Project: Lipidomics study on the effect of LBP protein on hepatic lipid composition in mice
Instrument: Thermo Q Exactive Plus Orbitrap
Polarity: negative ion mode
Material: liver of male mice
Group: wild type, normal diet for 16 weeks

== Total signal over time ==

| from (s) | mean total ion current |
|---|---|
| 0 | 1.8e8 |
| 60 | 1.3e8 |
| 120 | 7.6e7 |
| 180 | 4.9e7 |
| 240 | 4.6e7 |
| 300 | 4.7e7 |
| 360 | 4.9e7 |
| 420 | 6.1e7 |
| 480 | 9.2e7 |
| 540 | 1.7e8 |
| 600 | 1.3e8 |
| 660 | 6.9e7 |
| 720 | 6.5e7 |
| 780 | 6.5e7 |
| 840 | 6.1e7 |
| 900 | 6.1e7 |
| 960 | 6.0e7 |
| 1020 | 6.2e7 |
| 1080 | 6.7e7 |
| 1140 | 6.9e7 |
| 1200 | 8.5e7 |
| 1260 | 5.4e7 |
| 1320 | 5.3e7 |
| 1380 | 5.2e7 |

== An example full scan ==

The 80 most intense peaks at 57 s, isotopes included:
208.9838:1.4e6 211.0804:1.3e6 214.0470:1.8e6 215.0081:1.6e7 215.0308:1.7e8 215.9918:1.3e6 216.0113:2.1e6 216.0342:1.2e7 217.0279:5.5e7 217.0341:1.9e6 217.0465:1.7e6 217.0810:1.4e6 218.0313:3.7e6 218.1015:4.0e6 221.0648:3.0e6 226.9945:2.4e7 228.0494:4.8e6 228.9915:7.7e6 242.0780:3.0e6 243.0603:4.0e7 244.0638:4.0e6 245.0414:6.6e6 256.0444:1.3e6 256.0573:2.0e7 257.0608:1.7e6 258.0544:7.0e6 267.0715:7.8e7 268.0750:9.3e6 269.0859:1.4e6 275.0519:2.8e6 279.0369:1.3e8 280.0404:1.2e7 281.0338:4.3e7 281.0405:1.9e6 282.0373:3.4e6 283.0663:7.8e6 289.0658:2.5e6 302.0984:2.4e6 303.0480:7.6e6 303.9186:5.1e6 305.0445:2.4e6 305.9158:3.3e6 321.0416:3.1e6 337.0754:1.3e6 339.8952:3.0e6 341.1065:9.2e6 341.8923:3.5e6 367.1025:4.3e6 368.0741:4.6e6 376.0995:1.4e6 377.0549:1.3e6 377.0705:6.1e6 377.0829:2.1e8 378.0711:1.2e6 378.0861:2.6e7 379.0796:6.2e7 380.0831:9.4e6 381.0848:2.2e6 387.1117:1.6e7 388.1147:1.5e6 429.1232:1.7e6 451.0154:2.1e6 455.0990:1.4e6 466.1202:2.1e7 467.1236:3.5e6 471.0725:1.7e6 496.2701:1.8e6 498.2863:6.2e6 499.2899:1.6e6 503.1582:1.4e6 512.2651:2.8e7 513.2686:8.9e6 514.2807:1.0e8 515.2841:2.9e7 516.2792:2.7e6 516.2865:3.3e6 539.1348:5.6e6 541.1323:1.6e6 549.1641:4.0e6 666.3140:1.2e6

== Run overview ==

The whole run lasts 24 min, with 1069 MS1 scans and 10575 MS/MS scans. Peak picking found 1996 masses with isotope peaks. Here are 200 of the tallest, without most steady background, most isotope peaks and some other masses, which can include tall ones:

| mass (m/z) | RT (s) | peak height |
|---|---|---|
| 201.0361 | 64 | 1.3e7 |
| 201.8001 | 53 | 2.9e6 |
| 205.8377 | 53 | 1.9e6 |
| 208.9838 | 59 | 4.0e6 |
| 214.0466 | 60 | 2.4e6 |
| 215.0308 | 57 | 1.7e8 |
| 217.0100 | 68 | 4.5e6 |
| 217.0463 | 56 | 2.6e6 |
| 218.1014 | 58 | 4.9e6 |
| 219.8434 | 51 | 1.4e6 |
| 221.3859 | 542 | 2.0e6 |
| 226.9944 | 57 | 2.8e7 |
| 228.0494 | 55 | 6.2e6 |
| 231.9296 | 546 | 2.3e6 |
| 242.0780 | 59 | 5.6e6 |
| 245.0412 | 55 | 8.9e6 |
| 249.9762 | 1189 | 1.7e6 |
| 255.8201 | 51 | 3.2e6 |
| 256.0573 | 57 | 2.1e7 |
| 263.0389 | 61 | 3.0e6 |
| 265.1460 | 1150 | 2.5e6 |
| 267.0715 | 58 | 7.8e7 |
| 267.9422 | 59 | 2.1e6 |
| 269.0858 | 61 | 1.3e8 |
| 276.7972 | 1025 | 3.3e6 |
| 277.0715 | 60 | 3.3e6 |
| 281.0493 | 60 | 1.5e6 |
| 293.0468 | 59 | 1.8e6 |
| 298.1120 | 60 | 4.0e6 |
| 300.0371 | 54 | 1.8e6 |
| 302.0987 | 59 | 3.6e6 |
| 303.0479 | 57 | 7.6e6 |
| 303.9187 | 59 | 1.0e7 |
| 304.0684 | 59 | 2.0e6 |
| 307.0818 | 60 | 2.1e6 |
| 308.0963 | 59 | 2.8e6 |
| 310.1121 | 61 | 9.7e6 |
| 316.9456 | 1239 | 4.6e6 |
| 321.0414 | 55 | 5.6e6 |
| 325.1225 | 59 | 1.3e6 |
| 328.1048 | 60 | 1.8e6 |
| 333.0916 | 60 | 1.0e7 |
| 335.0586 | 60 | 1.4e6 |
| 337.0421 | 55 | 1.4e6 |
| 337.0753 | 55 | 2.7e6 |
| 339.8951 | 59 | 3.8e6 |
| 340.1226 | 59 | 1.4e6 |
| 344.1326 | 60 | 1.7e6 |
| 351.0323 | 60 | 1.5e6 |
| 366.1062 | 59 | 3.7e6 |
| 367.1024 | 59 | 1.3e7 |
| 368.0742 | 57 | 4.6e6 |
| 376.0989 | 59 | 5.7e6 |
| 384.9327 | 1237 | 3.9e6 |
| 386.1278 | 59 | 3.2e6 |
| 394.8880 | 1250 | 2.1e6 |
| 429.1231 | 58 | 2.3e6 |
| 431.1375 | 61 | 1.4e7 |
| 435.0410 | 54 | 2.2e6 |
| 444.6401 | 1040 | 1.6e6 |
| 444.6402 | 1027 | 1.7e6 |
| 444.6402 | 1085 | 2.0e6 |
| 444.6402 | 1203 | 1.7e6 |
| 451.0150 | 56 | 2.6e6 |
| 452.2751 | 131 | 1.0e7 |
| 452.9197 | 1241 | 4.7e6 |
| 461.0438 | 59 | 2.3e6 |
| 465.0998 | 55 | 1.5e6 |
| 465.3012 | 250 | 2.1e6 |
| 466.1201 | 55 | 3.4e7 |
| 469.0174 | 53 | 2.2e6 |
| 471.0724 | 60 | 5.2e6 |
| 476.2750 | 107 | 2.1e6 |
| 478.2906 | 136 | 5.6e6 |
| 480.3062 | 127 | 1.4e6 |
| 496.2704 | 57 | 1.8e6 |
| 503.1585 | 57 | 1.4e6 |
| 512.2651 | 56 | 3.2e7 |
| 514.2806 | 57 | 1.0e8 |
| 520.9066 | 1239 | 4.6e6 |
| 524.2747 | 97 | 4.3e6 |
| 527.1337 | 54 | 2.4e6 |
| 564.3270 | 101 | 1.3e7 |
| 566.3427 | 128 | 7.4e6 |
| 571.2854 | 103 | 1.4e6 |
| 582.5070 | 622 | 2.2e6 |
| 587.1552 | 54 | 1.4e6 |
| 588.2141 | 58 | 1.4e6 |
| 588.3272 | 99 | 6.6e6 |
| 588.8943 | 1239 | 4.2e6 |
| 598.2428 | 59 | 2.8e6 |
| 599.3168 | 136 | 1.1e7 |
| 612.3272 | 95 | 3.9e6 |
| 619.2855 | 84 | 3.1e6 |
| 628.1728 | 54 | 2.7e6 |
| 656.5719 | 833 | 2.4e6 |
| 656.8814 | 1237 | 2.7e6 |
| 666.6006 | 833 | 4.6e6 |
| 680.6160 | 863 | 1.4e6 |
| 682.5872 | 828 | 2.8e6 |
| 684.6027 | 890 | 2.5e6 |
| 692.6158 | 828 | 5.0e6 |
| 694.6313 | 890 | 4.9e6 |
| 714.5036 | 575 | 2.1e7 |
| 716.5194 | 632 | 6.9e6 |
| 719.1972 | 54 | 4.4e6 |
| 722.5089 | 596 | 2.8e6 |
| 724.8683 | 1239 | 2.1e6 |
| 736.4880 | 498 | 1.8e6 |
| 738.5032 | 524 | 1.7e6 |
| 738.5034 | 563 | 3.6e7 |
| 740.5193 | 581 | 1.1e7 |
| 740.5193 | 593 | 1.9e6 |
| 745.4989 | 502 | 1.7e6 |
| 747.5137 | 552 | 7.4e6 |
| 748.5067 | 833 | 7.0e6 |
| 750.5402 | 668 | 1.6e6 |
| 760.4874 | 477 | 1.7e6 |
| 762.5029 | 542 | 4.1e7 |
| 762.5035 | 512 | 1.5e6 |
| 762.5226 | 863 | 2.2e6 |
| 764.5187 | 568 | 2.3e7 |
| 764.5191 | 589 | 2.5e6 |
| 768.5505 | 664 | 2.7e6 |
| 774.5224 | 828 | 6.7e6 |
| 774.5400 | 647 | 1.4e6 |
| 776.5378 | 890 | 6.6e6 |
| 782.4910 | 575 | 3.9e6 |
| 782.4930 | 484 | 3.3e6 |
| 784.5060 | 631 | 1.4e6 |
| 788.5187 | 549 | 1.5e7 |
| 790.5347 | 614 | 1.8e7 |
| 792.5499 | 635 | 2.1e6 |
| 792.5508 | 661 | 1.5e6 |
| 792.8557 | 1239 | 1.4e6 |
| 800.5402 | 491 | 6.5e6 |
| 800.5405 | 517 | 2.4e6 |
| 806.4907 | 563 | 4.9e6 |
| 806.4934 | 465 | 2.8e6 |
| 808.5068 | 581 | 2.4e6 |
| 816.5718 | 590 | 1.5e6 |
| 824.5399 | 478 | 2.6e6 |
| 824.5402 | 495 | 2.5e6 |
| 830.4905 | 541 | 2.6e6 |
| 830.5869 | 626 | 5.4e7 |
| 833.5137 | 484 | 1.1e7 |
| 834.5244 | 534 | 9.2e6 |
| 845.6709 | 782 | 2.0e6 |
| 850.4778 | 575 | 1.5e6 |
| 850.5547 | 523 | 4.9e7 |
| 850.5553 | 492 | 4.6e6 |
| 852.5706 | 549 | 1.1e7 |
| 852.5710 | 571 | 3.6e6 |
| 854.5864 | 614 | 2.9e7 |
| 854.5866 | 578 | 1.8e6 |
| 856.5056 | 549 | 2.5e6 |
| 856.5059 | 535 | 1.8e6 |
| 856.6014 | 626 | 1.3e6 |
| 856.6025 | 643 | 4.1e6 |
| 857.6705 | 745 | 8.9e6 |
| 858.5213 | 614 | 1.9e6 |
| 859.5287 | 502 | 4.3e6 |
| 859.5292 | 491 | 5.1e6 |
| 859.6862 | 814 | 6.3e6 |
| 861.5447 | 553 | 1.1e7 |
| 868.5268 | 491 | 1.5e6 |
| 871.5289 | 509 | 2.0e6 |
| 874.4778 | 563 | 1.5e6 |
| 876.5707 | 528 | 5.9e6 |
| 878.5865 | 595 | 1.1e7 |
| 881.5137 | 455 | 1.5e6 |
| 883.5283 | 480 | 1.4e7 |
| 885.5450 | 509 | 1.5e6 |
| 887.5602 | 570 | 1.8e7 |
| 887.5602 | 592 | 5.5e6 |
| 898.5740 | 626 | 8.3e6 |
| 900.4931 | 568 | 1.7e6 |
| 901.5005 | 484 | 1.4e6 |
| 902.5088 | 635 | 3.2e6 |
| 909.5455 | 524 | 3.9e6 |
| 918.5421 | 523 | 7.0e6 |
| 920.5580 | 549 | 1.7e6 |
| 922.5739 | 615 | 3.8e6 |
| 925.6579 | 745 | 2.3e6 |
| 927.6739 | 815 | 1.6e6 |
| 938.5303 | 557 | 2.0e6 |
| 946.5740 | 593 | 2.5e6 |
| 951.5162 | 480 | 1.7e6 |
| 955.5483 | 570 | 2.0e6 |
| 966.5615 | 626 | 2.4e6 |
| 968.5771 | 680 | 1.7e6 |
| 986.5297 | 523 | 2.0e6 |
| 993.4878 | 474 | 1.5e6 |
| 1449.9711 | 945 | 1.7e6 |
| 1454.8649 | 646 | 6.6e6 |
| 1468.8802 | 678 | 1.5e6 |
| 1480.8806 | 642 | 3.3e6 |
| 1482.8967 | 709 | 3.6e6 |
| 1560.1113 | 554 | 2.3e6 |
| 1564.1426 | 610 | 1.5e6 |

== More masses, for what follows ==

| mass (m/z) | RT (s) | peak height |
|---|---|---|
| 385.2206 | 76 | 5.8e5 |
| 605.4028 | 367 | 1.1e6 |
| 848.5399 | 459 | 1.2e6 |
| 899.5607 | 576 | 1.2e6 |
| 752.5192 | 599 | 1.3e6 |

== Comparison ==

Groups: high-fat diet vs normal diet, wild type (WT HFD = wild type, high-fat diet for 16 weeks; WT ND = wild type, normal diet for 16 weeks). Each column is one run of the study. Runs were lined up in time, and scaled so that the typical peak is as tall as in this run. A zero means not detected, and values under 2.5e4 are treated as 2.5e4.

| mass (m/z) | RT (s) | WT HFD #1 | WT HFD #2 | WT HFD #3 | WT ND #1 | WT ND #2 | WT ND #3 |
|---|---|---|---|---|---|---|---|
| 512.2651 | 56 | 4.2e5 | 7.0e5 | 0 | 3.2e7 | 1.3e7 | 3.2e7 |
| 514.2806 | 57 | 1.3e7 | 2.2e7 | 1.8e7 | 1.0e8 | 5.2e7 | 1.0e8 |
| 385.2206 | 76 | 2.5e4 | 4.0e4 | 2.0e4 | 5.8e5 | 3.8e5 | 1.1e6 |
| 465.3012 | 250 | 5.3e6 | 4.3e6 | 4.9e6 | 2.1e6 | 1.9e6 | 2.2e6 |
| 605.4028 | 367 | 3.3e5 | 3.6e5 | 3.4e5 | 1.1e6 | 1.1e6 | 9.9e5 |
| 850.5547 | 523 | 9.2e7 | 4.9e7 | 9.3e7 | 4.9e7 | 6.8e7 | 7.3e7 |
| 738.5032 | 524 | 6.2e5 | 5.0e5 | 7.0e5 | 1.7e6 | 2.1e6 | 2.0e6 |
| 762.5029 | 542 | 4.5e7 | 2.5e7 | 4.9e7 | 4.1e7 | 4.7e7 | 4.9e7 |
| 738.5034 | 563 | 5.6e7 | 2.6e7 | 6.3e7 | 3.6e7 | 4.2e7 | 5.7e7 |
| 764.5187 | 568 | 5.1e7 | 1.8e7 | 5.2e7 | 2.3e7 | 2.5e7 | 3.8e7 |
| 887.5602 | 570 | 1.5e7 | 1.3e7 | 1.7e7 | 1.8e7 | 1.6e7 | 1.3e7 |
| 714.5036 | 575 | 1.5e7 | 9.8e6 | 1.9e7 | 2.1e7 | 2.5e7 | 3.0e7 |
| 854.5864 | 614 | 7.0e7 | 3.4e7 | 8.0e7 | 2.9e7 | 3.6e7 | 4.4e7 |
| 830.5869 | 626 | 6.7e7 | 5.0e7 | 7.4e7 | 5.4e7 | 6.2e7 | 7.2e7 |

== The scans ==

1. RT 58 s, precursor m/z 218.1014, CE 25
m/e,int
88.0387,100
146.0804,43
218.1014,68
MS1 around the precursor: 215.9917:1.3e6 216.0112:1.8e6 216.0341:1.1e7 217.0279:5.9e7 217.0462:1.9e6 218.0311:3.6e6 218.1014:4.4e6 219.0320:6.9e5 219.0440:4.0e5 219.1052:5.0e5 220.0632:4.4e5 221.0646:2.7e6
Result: C9H17NO5, seen as [M-H]-; assigned to pantothenic acid, CC(C)(CO)C(O)C(=O)NCCC(=O)O.

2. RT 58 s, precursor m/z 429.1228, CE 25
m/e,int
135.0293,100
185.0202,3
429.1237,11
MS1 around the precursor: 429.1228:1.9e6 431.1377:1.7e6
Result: [M-H]- of C16H22N4O10; a weak lead is O=c1[nH]cnc2c1ncn2C1OC(CO)C(OC2OC(CO)C(O)C(O)C2O)C1O or something close to it. (p = 0.50).
Possible structures for C16H22N4O10 [M-H]- (probability): O=c1[nH]cnc2c1ncn2C1OC(CO)C(OC2OC(CO)C(O)C(O)C2O)C1O, p=0.14; none of these, p=0.86

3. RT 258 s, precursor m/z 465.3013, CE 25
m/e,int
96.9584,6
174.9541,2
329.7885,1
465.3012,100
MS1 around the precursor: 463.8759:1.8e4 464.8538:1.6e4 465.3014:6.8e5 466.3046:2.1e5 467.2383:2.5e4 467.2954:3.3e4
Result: C27H45O4S-; most likely C27H46O4S as [M-H]-. No structure assigned. (p = 0.94).
Peaks: 96.9584 HO4S-; 465.3012 precursor
Possible structures for C27H46O4S [M-H]- (probability): cholesterol sulfate, CC(C)CCCC(C)C1CCC2C3CC=C4CC(OS(=O)(=O)O)CCC4(C)C3CCC12C, p=0.32; CC(C)CCCC(C)C1CCC2C3CC=C4C(OS(=O)(=O)O)CCCC4(C)C3CCC12C, p=0.15; CC(CCC(C)(C)C)C1CCC2C3CC=C4CC(OS(=O)(=O)O)CCC4(C)C3CCC12C, p=0.09; CC(C)CCCC(C)C1CC2C3CC=C4CC(OS(=O)(=O)O)CCC4(C)C3CCC2(C)C1, p=0.06; CC(C)CCCC(C)C1CCC2C3CC=C4CCCC(OS(=O)(=O)O)C4(C)C3CCC12C, p=0.05; none of these, p=0.33

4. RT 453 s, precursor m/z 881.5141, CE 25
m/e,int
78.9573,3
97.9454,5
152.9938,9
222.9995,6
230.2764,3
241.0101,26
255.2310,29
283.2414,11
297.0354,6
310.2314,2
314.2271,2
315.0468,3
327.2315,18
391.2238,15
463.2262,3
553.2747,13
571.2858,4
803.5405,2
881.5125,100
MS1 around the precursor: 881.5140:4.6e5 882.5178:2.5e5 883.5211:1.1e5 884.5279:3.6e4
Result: Level 3: PI 16:0_22:6 | C47H79O13P | [M-H]-.
Peaks: 152.9938 C3H6O5P-; 222.9995 C6H8O7P-; 241.0101 C6H10O8P-; 255.2310 C16H31O2-; 283.2414 C21H31-; 297.0354 C9H14O9P-; 315.0468 C9H16O10P-; 327.2315 C22H31O2-; 463.2262 C18H40O11P-; 553.2747 C25H46O11P-; 881.5125 precursor

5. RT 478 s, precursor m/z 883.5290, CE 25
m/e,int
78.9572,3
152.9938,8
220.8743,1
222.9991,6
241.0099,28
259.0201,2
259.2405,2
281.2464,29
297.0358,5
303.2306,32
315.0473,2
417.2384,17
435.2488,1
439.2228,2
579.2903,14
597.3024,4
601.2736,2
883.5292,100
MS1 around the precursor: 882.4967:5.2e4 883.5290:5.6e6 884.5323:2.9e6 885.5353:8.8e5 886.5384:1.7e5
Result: The fragments point to phosphatidylinositol: PI 18:1_20:4, C47H81O13P, [M-H]-.
Peaks: 152.9938 C3H6O5P-; 222.9991 C6H8O7P-; 241.0099 C6H10O8P-; 259.0201 C6H12O9P-; 259.2405 C19H31-; 281.2464 C18H33O2-; 297.0358 C9H14O9P-; 303.2306 C20H31O2-; 417.2384 C21H38O6P-; 435.2488 C21H40O7P-; 439.2228 C23H36O6P-; 579.2903 C27H48O11P-; 601.2736 C29H46O11P-; 883.5292 precursor

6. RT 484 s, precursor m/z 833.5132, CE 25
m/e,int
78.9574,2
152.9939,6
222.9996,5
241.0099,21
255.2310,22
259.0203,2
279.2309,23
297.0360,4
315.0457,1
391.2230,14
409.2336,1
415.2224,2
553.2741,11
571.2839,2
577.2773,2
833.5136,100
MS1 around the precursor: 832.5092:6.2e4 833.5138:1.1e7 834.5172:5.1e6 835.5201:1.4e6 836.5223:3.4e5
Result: PI 16:0_18:2, C43H79O13P, [M-H]-; phosphatidylinositol by its class-specific fragments.
Peaks: 152.9939 C3H6O5P-; 222.9996 C6H8O7P-; 241.0099 C6H10O8P-; 255.2310 C16H31O2-; 259.0203 C6H12O9P-; 279.2309 C18H31O2-; 297.0360 C9H14O9P-; 315.0457 C9H16O10P-; 391.2230 C19H36O6P-; 415.2224 C21H36O6P-; 553.2741 C25H46O11P-; 571.2839 C25H48O12P-; 833.5136 precursor

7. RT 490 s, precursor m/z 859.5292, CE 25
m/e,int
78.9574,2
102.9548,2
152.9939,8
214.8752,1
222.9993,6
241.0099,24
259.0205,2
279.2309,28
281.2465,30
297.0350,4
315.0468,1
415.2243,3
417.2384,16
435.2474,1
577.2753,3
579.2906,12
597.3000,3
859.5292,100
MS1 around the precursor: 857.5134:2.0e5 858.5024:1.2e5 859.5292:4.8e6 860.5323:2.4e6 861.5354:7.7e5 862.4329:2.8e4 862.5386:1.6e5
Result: phosphatidylinositol; PI 18:1_18:2; C45H81O13P; [M-H]-. Chain lengths come from the fragments; sn-positions and double-bond positions are open.
Peaks: 152.9939 C3H6O5P-; 222.9993 C6H8O7P-; 241.0099 C6H10O8P-; 259.0205 C6H12O9P-; 279.2309 C18H31O2-; 281.2465 C18H33O2-; 297.0350 C9H14O9P-; 415.2243 C28H31O3-; 417.2384 C21H38O6P-; 577.2753 C27H46O11P-; 579.2906 C27H48O11P-; 597.3000 C27H50O12P-; 859.5292 precursor

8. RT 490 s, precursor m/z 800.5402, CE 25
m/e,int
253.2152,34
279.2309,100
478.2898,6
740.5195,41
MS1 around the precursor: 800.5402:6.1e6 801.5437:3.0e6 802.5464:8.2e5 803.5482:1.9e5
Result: PC 16:1_18:2, C42H78NO8P, [M+HCOO]-; phosphatidylcholine by its class-specific fragments.
Peaks: 253.2152 C16H29O2-; 279.2309 C18H31O2-; 478.2898 C23H45NO7P-; 740.5195 C41H75NO8P- (loss of C2H4O2)

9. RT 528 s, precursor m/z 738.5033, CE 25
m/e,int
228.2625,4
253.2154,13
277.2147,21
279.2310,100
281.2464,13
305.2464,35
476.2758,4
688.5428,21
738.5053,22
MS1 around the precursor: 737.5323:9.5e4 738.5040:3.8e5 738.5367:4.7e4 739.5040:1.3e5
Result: [M-H]- of C41H74NO8P. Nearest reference: PE 18:2_18:2; the fit is partial.
Peaks: 277.2147 C18H29O2-; 279.2310 C18H31O2-; 281.2464 C18H33O2-; 305.2464 C20H33O2-; 738.5053 precursor

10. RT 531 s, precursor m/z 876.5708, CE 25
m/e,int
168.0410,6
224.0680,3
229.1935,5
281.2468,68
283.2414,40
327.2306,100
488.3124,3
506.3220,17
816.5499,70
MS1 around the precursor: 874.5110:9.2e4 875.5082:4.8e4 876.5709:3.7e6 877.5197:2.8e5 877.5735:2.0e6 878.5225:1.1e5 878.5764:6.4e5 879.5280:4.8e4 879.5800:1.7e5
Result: Level 3: PC 18:1_22:6 | C48H82NO8P | [M+HCOO]-. Double-bond positions are not determined.
Peaks: 168.0410 C4H11NO4P-; 229.1935 C17H25-; 281.2468 C18H33O2-; 283.2414 C21H31-; 327.2306 C22H31O2-; 816.5499 C47H79NO8P- (loss of C2H4O2)

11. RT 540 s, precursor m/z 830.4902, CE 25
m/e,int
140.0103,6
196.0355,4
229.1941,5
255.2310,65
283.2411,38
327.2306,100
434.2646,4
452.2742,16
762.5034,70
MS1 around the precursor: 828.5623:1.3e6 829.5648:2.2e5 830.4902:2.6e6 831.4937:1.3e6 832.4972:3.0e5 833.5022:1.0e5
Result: Lipid PE 38:6 (C43H74NO8P, [M-H+HCOONa]-); chains and positions are not fixed. This ion alone may not settle the call. (p = 0.90).
Peaks: 229.1941 C17H25-; 255.2310 C16H31O2-; 283.2411 C21H31-; 327.2306 C22H31O2-; 762.5034 C43H73NO8P- (loss of CHNaO2)

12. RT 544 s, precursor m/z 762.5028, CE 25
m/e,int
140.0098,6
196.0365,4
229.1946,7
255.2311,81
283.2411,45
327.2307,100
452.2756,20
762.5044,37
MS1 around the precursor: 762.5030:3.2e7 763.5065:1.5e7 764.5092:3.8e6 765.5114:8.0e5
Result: Comes out with scan 11, and the two masses fit one molecule, C43H74NO8P, as [M-H+HCOONa]- there and [M-H]- here. The fragments point to phosphatidylethanolamine: PE 16:0_22:6, C43H74NO8P, [M-H]-.
Peaks: 140.0098 C2H7NO4P-; 229.1946 C17H25-; 255.2311 C16H31O2-; 283.2411 C21H31-; 327.2307 C22H31O2-; 762.5044 precursor

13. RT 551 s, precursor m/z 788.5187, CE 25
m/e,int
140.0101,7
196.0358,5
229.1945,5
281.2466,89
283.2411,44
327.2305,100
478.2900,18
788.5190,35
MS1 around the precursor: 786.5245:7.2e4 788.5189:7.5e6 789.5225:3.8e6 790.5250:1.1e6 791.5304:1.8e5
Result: Fragments are those of a phosphatidylethanolamine. Mass fits PE 18:1_22:6, C45H76NO8P, as [M-H]-.
Peaks: 140.0101 C2H7NO4P-; 196.0358 C5H11NO5P-; 229.1945 C17H25-; 281.2466 C18H33O2-; 283.2411 C21H31-; 327.2305 C22H31O2-; 478.2900 C23H45NO7P-; 788.5190 precursor

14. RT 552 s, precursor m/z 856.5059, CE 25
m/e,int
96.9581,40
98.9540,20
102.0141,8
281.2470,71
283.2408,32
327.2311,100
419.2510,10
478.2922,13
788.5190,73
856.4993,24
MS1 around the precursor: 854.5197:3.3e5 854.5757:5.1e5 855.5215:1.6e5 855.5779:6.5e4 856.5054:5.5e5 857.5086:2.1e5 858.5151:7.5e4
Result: Elutes with scan 13, and together they fit one molecule, C45H76NO8P, as [M-H]- there and [M-H+HCOONa]- here. Probably PE 40:7, C45H76NO8P, as [M-H+HCOONa]-. This ion alone may not settle the call. (p = 0.82).
Peaks: 281.2470 C18H33O2-; 283.2408 C21H31-; 327.2311 C22H31O2-; 419.2510 C19H41NaO6P-; 478.2922 C30H40NO4-; 788.5190 C45H75NO8P- (loss of CHNaO2); 856.4993 precursor

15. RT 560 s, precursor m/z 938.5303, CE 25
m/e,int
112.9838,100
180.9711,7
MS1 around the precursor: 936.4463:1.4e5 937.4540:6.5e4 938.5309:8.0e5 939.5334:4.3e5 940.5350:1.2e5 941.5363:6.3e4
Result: Tentatively the lipid PS 39:4 (C45H80NO10P, [M+CF3COO]-). This ion alone may not settle the call. (p = 0.66).
Peaks: 180.9711 CH4F2O6P-

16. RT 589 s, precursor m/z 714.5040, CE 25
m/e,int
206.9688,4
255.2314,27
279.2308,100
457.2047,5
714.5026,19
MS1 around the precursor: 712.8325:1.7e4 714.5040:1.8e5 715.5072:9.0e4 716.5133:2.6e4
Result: Lipid PE 34:2 (C39H74NO8P, [M-H]-); chains and positions are not fixed. (p = 0.91).
Peaks: 206.9688 C5H4O7P-; 255.2314 C16H31O2-; 279.2308 C18H31O2-; 714.5026 precursor

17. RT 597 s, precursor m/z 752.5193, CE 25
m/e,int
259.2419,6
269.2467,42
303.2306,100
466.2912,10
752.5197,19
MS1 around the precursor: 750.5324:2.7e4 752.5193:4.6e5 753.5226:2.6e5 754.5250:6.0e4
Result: Lipid: PE 17:0_20:4 (C42H76NO8P, [M-H]-).
Peaks: 259.2419 C19H31-; 269.2467 C17H33O2-; 303.2306 C20H31O2-; 466.2912 C22H45NO7P-; 752.5197 precursor

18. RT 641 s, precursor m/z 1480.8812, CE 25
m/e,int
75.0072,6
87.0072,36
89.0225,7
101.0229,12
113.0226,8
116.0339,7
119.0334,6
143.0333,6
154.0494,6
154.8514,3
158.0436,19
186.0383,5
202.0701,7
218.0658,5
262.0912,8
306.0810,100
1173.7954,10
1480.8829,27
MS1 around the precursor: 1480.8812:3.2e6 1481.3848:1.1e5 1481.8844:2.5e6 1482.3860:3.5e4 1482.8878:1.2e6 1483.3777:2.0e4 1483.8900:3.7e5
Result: [M-H]- of C73H131N3O27; a weak lead is CCCCCCCCC=CCCCCCCCCCCCCCC(=O)NC(COC1OC(CO)C(OC2OC(CO)C(OC3OC(CO)C(O)C(O)C3NC(C)=O)C(OC3(C(=O)O)CC(O)C(NC(=O)CO)C(C(O)C(O)CO)O3)C2O)C(O)C1O)C(O)C=CCCCCCCCCCCCCC or something close to it. (p = 0.61).
Peaks: 87.0072 C3H3O3-; 101.0229 C4H5O3-; 116.0339 C4H6NO3-; 119.0334 C4H7O4-; 143.0333 C6H7O4-; 154.0494 C7H8NO3-; 186.0383 C7H8NO5-; 202.0701 C8H12NO5-; 218.0658 C8H12NO6-; 262.0912 C10H16NO7-; 306.0810 C11H16NO9-; 1173.7954 C67H113O16-; 1480.8829 precursor

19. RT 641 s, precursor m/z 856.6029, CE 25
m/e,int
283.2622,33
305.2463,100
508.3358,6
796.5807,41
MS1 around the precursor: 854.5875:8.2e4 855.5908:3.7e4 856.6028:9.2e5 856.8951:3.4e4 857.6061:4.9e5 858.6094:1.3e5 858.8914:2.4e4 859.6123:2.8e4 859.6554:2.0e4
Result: Fragments are those of a phosphatidylcholine. Mass fits PC 18:0_20:3, C46H86NO8P, as [M+HCOO]-.
Peaks: 283.2622 C18H35O2-; 305.2463 C20H33O2-; 508.3358 C25H51NO7P-; 796.5807 C45H83NO8P- (loss of C2H4O2)

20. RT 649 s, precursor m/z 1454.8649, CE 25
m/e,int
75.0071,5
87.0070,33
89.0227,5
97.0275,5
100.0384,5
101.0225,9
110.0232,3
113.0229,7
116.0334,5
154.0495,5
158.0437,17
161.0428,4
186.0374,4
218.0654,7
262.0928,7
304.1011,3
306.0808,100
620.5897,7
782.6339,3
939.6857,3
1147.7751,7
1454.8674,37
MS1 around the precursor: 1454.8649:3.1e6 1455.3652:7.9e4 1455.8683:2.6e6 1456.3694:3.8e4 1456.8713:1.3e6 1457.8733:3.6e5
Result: [M-H]- of C71H129N3O27; a weak lead is CCCCCCCCCCCCCC=CC(O)C(COC1OC(CO)C(OC2OC(CO)C(OC3OC(CO)C(O)C(O)C3NC(C)=O)C(OC3(C(=O)O)CC(O)C(NC(=O)CO)C(C(O)C(O)CO)O3)C2O)C(O)C1O)NC(=O)CCCCCCCCCCCCCCCCCCCCC or something close to it. (p = 0.51). Class: Sphingolipids.
Peaks: 113.0229 C5H5O3-; 116.0334 C4H6NO3-; 154.0495 C7H8NO3-; 158.0437 C6H8NO4-; 218.0654 C8H12NO6-; 306.0808 C11H16NO9-; 1454.8674 precursor
Possible structures for C71H129N3O27 [M-H]- (probability): CCCCCCCCCCCCCC=CC(O)C(COC1OC(CO)C(OC2OC(CO)C(OC3OC(CO)C(O)C(O)C3NC(C)=O)C(OC3(C(=O)O)CC(O)C(NC(=O)CO)C(C(O)C(O)CO)O3)C2O)C(O)C1O)NC(=O)CCCCCCCCCCCCCCCCCCCCC, p=0.16; none of these, p=0.84

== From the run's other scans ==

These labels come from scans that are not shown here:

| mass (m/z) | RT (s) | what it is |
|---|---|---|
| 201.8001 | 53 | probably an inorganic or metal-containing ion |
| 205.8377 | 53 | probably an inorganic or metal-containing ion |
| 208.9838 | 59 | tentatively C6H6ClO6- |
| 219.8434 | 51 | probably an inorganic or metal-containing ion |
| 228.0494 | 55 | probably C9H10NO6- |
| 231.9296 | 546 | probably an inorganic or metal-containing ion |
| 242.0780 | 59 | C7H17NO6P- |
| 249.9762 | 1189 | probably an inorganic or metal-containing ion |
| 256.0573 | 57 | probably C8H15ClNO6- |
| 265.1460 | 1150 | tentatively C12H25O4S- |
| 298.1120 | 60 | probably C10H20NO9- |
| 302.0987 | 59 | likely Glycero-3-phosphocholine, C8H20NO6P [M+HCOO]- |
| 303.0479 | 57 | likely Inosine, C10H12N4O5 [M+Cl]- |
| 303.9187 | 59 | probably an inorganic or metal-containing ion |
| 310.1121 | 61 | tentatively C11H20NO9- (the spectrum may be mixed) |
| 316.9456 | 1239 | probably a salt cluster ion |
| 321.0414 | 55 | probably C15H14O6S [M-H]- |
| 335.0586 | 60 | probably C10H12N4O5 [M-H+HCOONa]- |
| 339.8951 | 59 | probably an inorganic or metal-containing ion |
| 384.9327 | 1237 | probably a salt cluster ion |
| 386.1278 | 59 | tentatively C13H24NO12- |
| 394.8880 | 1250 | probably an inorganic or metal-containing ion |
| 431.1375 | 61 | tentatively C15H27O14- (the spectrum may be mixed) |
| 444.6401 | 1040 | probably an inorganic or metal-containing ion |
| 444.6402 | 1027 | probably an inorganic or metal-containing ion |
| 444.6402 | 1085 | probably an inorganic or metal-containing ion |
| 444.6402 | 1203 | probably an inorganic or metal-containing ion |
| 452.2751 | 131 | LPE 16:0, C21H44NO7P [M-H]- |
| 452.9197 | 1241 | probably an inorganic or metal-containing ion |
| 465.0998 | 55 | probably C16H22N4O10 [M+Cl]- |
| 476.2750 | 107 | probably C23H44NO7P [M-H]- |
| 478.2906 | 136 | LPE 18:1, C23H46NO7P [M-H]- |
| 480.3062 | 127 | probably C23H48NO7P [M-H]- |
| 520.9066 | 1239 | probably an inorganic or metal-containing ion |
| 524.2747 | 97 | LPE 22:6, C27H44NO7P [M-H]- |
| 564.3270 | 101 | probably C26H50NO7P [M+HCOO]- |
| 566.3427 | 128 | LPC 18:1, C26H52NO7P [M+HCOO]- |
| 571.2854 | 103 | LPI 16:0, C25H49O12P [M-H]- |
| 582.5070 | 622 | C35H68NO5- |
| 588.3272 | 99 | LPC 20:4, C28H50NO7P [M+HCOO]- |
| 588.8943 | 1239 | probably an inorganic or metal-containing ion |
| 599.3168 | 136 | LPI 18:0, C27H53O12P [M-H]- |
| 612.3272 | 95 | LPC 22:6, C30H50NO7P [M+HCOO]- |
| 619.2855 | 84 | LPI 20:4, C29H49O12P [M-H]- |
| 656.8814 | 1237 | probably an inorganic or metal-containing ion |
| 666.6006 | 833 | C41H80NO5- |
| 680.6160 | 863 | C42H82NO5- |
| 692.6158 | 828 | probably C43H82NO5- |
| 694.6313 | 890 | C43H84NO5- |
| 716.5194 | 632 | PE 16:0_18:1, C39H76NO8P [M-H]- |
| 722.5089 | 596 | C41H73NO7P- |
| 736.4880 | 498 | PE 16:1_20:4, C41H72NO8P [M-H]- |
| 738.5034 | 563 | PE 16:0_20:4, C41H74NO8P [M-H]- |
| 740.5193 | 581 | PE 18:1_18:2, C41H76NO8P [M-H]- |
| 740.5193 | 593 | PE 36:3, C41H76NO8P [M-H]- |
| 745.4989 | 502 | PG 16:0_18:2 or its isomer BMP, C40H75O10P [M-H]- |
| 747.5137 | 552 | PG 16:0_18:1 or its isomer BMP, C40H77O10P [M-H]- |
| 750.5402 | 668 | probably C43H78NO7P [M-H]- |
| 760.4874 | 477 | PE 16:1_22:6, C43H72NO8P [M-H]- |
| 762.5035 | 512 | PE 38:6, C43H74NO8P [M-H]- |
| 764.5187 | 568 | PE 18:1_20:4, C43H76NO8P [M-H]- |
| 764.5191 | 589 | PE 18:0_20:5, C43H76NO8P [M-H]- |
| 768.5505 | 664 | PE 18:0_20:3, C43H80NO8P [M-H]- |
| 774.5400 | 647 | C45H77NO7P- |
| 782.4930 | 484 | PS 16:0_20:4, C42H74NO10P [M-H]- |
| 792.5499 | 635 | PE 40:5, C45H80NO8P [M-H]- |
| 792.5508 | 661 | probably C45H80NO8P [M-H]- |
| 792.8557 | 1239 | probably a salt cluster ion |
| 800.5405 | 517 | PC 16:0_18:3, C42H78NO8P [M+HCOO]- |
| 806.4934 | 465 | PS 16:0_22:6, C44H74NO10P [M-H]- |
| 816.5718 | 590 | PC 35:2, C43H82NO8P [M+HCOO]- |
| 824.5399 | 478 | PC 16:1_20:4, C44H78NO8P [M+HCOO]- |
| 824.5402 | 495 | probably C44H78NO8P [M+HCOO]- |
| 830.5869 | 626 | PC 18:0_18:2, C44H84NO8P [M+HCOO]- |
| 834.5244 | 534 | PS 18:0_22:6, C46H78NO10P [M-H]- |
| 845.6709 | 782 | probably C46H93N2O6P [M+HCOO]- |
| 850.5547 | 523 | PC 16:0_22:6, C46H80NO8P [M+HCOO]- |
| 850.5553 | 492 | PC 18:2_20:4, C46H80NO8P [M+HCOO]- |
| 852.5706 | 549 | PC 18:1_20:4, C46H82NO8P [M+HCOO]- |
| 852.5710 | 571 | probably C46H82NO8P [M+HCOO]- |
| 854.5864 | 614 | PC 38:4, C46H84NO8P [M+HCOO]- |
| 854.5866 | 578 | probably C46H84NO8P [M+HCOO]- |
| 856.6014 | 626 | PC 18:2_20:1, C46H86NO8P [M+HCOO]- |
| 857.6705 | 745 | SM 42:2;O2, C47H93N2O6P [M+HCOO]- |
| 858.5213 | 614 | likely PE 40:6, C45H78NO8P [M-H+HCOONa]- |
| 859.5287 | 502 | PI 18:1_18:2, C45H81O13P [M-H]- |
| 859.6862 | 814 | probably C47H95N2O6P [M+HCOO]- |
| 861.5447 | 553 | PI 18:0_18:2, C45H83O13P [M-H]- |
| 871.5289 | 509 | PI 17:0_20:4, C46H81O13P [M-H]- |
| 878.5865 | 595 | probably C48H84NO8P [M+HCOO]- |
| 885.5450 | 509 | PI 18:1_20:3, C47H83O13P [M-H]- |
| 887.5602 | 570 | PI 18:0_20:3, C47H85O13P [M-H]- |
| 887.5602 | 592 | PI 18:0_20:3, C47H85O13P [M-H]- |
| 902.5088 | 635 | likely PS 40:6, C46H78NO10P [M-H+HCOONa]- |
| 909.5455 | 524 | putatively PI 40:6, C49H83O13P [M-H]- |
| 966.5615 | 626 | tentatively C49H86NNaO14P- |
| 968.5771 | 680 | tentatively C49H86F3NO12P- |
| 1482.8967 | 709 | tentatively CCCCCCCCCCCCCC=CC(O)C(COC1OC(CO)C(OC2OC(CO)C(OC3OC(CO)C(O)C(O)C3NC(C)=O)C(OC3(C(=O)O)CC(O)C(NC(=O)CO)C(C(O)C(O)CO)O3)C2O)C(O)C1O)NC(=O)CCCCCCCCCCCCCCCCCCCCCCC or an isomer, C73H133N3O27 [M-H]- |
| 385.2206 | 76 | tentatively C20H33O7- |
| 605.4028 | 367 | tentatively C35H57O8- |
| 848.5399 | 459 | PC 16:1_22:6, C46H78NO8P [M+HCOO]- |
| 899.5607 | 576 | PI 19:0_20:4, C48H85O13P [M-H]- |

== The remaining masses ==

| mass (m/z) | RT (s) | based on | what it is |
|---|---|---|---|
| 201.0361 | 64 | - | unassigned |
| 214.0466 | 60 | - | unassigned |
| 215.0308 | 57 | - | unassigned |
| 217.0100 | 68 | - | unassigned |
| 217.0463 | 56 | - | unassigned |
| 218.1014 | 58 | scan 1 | likely pantothenic acid, C9H17NO5 [M-H]- |
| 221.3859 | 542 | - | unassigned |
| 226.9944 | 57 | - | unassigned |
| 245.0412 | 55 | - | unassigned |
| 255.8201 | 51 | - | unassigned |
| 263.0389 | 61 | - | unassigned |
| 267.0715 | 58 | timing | probably [M-H]- of the molecule that gives 303.0479 (likely Inosine) |
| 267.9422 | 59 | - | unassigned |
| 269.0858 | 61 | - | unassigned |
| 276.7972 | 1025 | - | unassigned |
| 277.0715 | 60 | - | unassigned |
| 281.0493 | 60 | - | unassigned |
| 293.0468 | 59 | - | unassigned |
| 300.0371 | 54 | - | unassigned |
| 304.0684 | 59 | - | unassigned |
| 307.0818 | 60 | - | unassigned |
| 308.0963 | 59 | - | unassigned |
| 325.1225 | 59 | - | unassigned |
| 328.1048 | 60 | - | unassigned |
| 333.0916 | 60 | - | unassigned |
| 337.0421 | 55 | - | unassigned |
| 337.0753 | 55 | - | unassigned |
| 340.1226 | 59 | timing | probably [M-H]- of the molecule that gives 386.1278 (tentatively C12H23NO10) |
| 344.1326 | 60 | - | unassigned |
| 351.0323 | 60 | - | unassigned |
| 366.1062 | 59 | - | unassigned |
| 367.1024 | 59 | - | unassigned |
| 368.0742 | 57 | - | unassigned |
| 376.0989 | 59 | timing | probably [M+Cl]- of the molecule that gives 386.1278 (tentatively C12H23NO10) |
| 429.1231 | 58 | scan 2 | tentatively O=c1[nH]cnc2c1ncn2C1OC(CO)C(OC2OC(CO)C(O)C(O)C2O)C1O or an isomer, C16H22N4O10 [M-H]- |
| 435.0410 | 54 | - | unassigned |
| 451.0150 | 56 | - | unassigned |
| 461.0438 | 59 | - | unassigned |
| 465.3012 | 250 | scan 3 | probably C27H46O4S [M-H]- |
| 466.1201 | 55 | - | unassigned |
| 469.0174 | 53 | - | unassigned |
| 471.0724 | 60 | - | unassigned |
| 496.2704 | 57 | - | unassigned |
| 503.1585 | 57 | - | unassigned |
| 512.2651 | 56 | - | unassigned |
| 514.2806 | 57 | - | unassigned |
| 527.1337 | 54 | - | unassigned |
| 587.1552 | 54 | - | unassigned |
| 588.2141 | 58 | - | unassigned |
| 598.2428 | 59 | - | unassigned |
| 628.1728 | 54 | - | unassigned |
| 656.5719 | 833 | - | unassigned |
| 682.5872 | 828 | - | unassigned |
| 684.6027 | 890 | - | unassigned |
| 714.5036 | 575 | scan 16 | PE 34:2, C39H74NO8P [M-H]- |
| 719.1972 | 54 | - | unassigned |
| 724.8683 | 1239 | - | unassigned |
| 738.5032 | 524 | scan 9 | tentatively PE 18:2_18:2 or an isomer, C41H74NO8P [M-H]- |
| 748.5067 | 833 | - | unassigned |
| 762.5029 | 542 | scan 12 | PE 16:0_22:6, C43H74NO8P [M-H]- |
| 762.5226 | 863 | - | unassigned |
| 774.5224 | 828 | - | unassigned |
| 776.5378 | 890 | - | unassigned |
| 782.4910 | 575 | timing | probably [M-H+HCOONa]- of the molecule that gives 714.5036 (PE 34:2) |
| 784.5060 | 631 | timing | probably [M-H+HCOONa]- of the molecule that gives 716.5194 (PE 16:0_18:1) |
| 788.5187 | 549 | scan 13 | PE 18:1_22:6, C45H76NO8P [M-H]- |
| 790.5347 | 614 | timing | probably [M-H]- of the molecule that gives 858.5213 (likely PE 40:6) |
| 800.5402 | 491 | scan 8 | PC 16:1_18:2, C42H78NO8P [M+HCOO]- |
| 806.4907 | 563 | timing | probably [M-H+HCOONa]- of the molecule that gives 738.5034 (PE 16:0_20:4) |
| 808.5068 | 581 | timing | probably [M-H+HCOONa]- of the molecule that gives 740.5193 (PE 18:1_18:2) |
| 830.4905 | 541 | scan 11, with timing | probably [M-H+HCOONa]- of the molecule that gives 762.5029 (PE 16:0_22:6) |
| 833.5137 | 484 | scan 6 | PI 16:0_18:2, C43H79O13P [M-H]- |
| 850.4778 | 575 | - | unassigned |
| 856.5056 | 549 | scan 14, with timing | probably [M-H+HCOONa]- of the molecule that gives 788.5187 (PE 18:1_22:6) |
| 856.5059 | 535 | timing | probably [M+Na-2H]- of the molecule that gives 834.5244 (PS 18:0_22:6) |
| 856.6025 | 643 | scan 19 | PC 18:0_20:3, C46H86NO8P [M+HCOO]- |
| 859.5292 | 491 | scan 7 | PI 18:1_18:2, C45H81O13P [M-H]- |
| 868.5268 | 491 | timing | probably [M+HCOO+HCOONa]- of the molecule that gives 800.5402 (PC 16:1_18:2) |
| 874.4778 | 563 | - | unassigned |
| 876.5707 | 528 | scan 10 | PC 18:1_22:6, C48H82NO8P [M+HCOO]- |
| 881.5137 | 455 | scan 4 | PI 16:0_22:6, C47H79O13P [M-H]- |
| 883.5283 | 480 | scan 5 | PI 18:1_20:4, C47H81O13P [M-H]- |
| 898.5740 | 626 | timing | probably [M+HCOO+HCOONa]- of the molecule that gives 830.5869 (PC 18:0_18:2) |
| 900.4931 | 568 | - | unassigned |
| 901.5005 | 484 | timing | probably [M-H+HCOONa]- of the molecule that gives 833.5137 (PI 16:0_18:2) |
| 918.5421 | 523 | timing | probably [M+HCOO+HCOONa]- of the molecule that gives 850.5547 (PC 16:0_22:6) |
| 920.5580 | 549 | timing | probably [M+HCOO+HCOONa]- of the molecule that gives 852.5706 (PC 18:1_20:4) |
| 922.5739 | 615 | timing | probably [M+HCOO+HCOONa]- of the molecule that gives 854.5864 (PC 38:4) |
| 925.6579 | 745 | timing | probably [M+HCOO+HCOONa]- of the molecule that gives 857.6705 (SM 42:2;O2) |
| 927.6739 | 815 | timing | probably [M+HCOO+HCOONa]- of the molecule that gives 859.6862 (C47H95N2O6P) |
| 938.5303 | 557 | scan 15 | tentatively PS 39:4, C45H80NO10P [M+CF3COO]- |
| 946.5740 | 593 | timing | probably [M+HCOO+HCOONa]- of the molecule that gives 878.5865 (C48H84NO8P) |
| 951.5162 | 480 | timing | probably [M-H+HCOONa]- of the molecule that gives 883.5283 (PI 18:1_20:4) |
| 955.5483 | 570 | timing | probably [M-H+HCOONa]- of the molecule that gives 887.5602 (PI 18:0_20:3) |
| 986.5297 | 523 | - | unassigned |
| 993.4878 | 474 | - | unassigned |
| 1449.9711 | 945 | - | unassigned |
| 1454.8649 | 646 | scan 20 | tentatively CCCCCCCCCCCCCC=CC(O)C(COC1OC(CO)C(OC2OC(CO)C(OC3OC(CO)C(O)C(O)C3NC(C)=O)C(OC3(C(=O)O)CC(O)C(NC(=O)CO)C(C(O)C(O)CO)O3)C2O)C(O)C1O)NC(=O)CCCCCCCCCCCCCCCCCCCCC or an isomer, C71H129N3O27 [M-H]- |
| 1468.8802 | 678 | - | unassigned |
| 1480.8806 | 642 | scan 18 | tentatively CCCCCCCCC=CCCCCCCCCCCCCCC(=O)NC(COC1OC(CO)C(OC2OC(CO)C(OC3OC(CO)C(O)C(O)C3NC(C)=O)C(OC3(C(=O)O)CC(O)C(NC(=O)CO)C(C(O)C(O)CO)O3)C2O)C(O)C1O)C(O)C=CCCCCCCCCCCCCC or an isomer, C73H131N3O27 [M-H]- |
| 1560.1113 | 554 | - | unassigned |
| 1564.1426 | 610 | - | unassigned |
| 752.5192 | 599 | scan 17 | PE 17:0_20:4, C42H76NO8P [M-H]- |

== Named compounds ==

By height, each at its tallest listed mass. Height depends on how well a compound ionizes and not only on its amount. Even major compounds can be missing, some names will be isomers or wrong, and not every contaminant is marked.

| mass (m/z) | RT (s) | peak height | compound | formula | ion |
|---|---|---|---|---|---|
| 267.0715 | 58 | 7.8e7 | likely Inosine | C10H12N4O5 | probably [M-H]- |
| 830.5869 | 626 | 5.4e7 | PC 18:0_18:2 | C44H84NO8P | [M+HCOO]- |
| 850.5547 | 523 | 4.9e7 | PC 16:0_22:6 | C46H80NO8P | [M+HCOO]- |
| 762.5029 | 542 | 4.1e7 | PE 16:0_22:6 | C43H74NO8P | [M-H]- |
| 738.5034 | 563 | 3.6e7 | PE 16:0_20:4 | C41H74NO8P | [M-H]- |
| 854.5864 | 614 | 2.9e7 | PC 38:4 | C46H84NO8P | [M+HCOO]- |
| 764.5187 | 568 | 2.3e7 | PE 18:1_20:4 | C43H76NO8P | [M-H]- |
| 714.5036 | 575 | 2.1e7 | PE 34:2 | C39H74NO8P | [M-H]- |
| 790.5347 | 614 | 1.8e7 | likely PE 40:6 | C45H78NO8P | probably [M-H]- |
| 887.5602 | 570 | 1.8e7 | PI 18:0_20:3 | C47H85O13P | [M-H]- |
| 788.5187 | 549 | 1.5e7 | PE 18:1_22:6 | C45H76NO8P | [M-H]- |
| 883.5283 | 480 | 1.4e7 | PI 18:1_20:4 | C47H81O13P | [M-H]- |
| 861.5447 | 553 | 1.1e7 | PI 18:0_18:2 | C45H83O13P | [M-H]- |
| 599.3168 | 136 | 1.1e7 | LPI 18:0 | C27H53O12P | [M-H]- |
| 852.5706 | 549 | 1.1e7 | PC 18:1_20:4 | C46H82NO8P | [M+HCOO]- |
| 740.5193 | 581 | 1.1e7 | PE 18:1_18:2 | C41H76NO8P | [M-H]- |
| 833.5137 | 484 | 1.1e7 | PI 16:0_18:2 | C43H79O13P | [M-H]- |
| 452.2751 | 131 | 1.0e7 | LPE 16:0 | C21H44NO7P | [M-H]- |
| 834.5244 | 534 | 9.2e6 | PS 18:0_22:6 | C46H78NO10P | [M-H]- |
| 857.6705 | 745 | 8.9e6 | SM 42:2;O2 | C47H93N2O6P | [M+HCOO]- |
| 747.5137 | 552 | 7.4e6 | PG 16:0_18:1 or its isomer BMP | C40H77O10P | [M-H]- |
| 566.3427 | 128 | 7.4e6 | LPC 18:1 | C26H52NO7P | [M+HCOO]- |
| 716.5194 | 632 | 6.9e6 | PE 16:0_18:1 | C39H76NO8P | [M-H]- |
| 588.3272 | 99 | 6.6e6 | LPC 20:4 | C28H50NO7P | [M+HCOO]- |
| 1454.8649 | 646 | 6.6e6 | tentatively CCCCCCCCCCCCCC=CC(O)C(COC1OC(CO)C(OC2OC(CO)C(OC3OC(CO)C(O)C(O)C3NC(C)=O)C(OC3(C(=O)O)CC(O)C(NC(=O)CO)C(C(O)C(O)CO)O3)C2O)C(O)C1O)NC(=O)CCCCCCCCCCCCCCCCCCCCC or an isomer | C71H129N3O27 | [M-H]- |
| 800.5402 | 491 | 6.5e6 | PC 16:1_18:2 | C42H78NO8P | [M+HCOO]- |
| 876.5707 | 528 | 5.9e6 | PC 18:1_22:6 | C48H82NO8P | [M+HCOO]- |
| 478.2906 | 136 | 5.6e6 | LPE 18:1 | C23H46NO7P | [M-H]- |
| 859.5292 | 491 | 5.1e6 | PI 18:1_18:2 | C45H81O13P | [M-H]- |
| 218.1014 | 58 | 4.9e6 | likely pantothenic acid | C9H17NO5 | [M-H]- |
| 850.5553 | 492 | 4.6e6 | PC 18:2_20:4 | C46H80NO8P | [M+HCOO]- |
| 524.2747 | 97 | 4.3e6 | LPE 22:6 | C27H44NO7P | [M-H]- |
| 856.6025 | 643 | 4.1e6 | PC 18:0_20:3 | C46H86NO8P | [M+HCOO]- |
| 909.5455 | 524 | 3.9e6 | putatively PI 40:6 | C49H83O13P | [M-H]- |
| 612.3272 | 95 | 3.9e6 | LPC 22:6 | C30H50NO7P | [M+HCOO]- |
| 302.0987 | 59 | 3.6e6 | likely Glycero-3-phosphocholine | C8H20NO6P | [M+HCOO]- |
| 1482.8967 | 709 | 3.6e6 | tentatively CCCCCCCCCCCCCC=CC(O)C(COC1OC(CO)C(OC2OC(CO)C(OC3OC(CO)C(O)C(O)C3NC(C)=O)C(OC3(C(=O)O)CC(O)C(NC(=O)CO)C(C(O)C(O)CO)O3)C2O)C(O)C1O)NC(=O)CCCCCCCCCCCCCCCCCCCCCCC or an isomer | C73H133N3O27 | [M-H]- |
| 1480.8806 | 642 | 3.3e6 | tentatively CCCCCCCCC=CCCCCCCCCCCCCCC(=O)NC(COC1OC(CO)C(OC2OC(CO)C(OC3OC(CO)C(O)C(O)C3NC(C)=O)C(OC3(C(=O)O)CC(O)C(NC(=O)CO)C(C(O)C(O)CO)O3)C2O)C(O)C1O)C(O)C=CCCCCCCCCCCCCC or an isomer | C73H131N3O27 | [M-H]- |
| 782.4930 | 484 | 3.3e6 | PS 16:0_20:4 | C42H74NO10P | [M-H]- |
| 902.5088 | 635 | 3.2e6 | likely PS 40:6 | C46H78NO10P | [M-H+HCOONa]- |
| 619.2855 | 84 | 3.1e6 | LPI 20:4 | C29H49O12P | [M-H]- |
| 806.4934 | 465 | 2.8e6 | PS 16:0_22:6 | C44H74NO10P | [M-H]- |
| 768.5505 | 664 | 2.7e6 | PE 18:0_20:3 | C43H80NO8P | [M-H]- |
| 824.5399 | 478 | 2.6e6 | PC 16:1_20:4 | C44H78NO8P | [M+HCOO]- |
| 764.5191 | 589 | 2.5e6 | PE 18:0_20:5 | C43H76NO8P | [M-H]- |
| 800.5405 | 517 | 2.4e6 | PC 16:0_18:3 | C42H78NO8P | [M+HCOO]- |
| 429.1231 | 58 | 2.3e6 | tentatively O=c1[nH]cnc2c1ncn2C1OC(CO)C(OC2OC(CO)C(O)C(O)C2O)C1O or an isomer | C16H22N4O10 | [M-H]- |
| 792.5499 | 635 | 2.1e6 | PE 40:5 | C45H80NO8P | [M-H]- |
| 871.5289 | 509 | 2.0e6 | PI 17:0_20:4 | C46H81O13P | [M-H]- |
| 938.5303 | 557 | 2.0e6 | tentatively PS 39:4 | C45H80NO10P | [M+CF3COO]- |
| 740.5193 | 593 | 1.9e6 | PE 36:3 | C41H76NO8P | [M-H]- |
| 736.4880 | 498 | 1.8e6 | PE 16:1_20:4 | C41H72NO8P | [M-H]- |
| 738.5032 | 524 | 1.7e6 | tentatively PE 18:2_18:2 or an isomer | C41H74NO8P | [M-H]- |
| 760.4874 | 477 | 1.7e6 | PE 16:1_22:6 | C43H72NO8P | [M-H]- |
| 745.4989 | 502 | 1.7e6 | PG 16:0_18:2 or its isomer BMP | C40H75O10P | [M-H]- |
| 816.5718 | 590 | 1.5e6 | PC 35:2 | C43H82NO8P | [M+HCOO]- |
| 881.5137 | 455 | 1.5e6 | PI 16:0_22:6 | C47H79O13P | [M-H]- |
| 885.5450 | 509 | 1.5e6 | PI 18:1_20:3 | C47H83O13P | [M-H]- |
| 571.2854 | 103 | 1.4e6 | LPI 16:0 | C25H49O12P | [M-H]- |
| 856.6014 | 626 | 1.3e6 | PC 18:2_20:1 | C46H86NO8P | [M+HCOO]- |
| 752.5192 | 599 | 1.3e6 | PE 17:0_20:4 | C42H76NO8P | [M-H]- |
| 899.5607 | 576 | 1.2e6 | PI 19:0_20:4 | C48H85O13P | [M-H]- |
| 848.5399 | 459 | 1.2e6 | PC 16:1_22:6 | C46H78NO8P | [M+HCOO]- |

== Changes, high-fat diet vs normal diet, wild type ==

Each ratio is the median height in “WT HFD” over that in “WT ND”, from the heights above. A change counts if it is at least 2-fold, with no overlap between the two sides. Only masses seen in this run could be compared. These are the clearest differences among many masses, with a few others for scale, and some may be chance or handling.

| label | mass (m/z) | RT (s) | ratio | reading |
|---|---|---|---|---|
| probably C27H46O4S [M-H]- | 465.3012 | 250 | 2.3 | more in WT HFD |
| PE 18:1_20:4, C43H76NO8P [M-H]- | 764.5187 | 568 | 2.04 | not clearly different |
| PC 38:4, C46H84NO8P [M+HCOO]- | 854.5864 | 614 | 1.9 | not clearly different |
| PC 16:0_22:6, C46H80NO8P [M+HCOO]- | 850.5547 | 523 | 1.4 | not clearly different |
| PE 16:0_20:4, C41H74NO8P [M-H]- | 738.5034 | 563 | 1.3 | not clearly different |
| PC 18:0_18:2, C44H84NO8P [M+HCOO]- | 830.5869 | 626 | 1.1 | not clearly different |
| PE 16:0_22:6, C43H74NO8P [M-H]- | 762.5029 | 542 | 0.96 | not clearly different |
| PI 18:0_20:3, C47H85O13P [M-H]- | 887.5602 | 570 | 0.94 | not clearly different |
| PE 34:2, C39H74NO8P [M-H]- | 714.5036 | 575 | 0.6 | not clearly different |
| tentatively PE 18:2_18:2 or an isomer, C41H74NO8P [M-H]- | 738.5032 | 524 | 0.31 | less in WT HFD |
| tentatively C35H57O8- | 605.4028 | 367 | 0.31 | less in WT HFD |
| unassigned | 514.2806 | 57 | 0.18 | less in WT HFD |
| tentatively C20H33O7- | 385.2206 | 76 | 0.043 | less in WT HFD |
| unassigned | 512.2651 | 56 | 0.013 | less in WT HFD |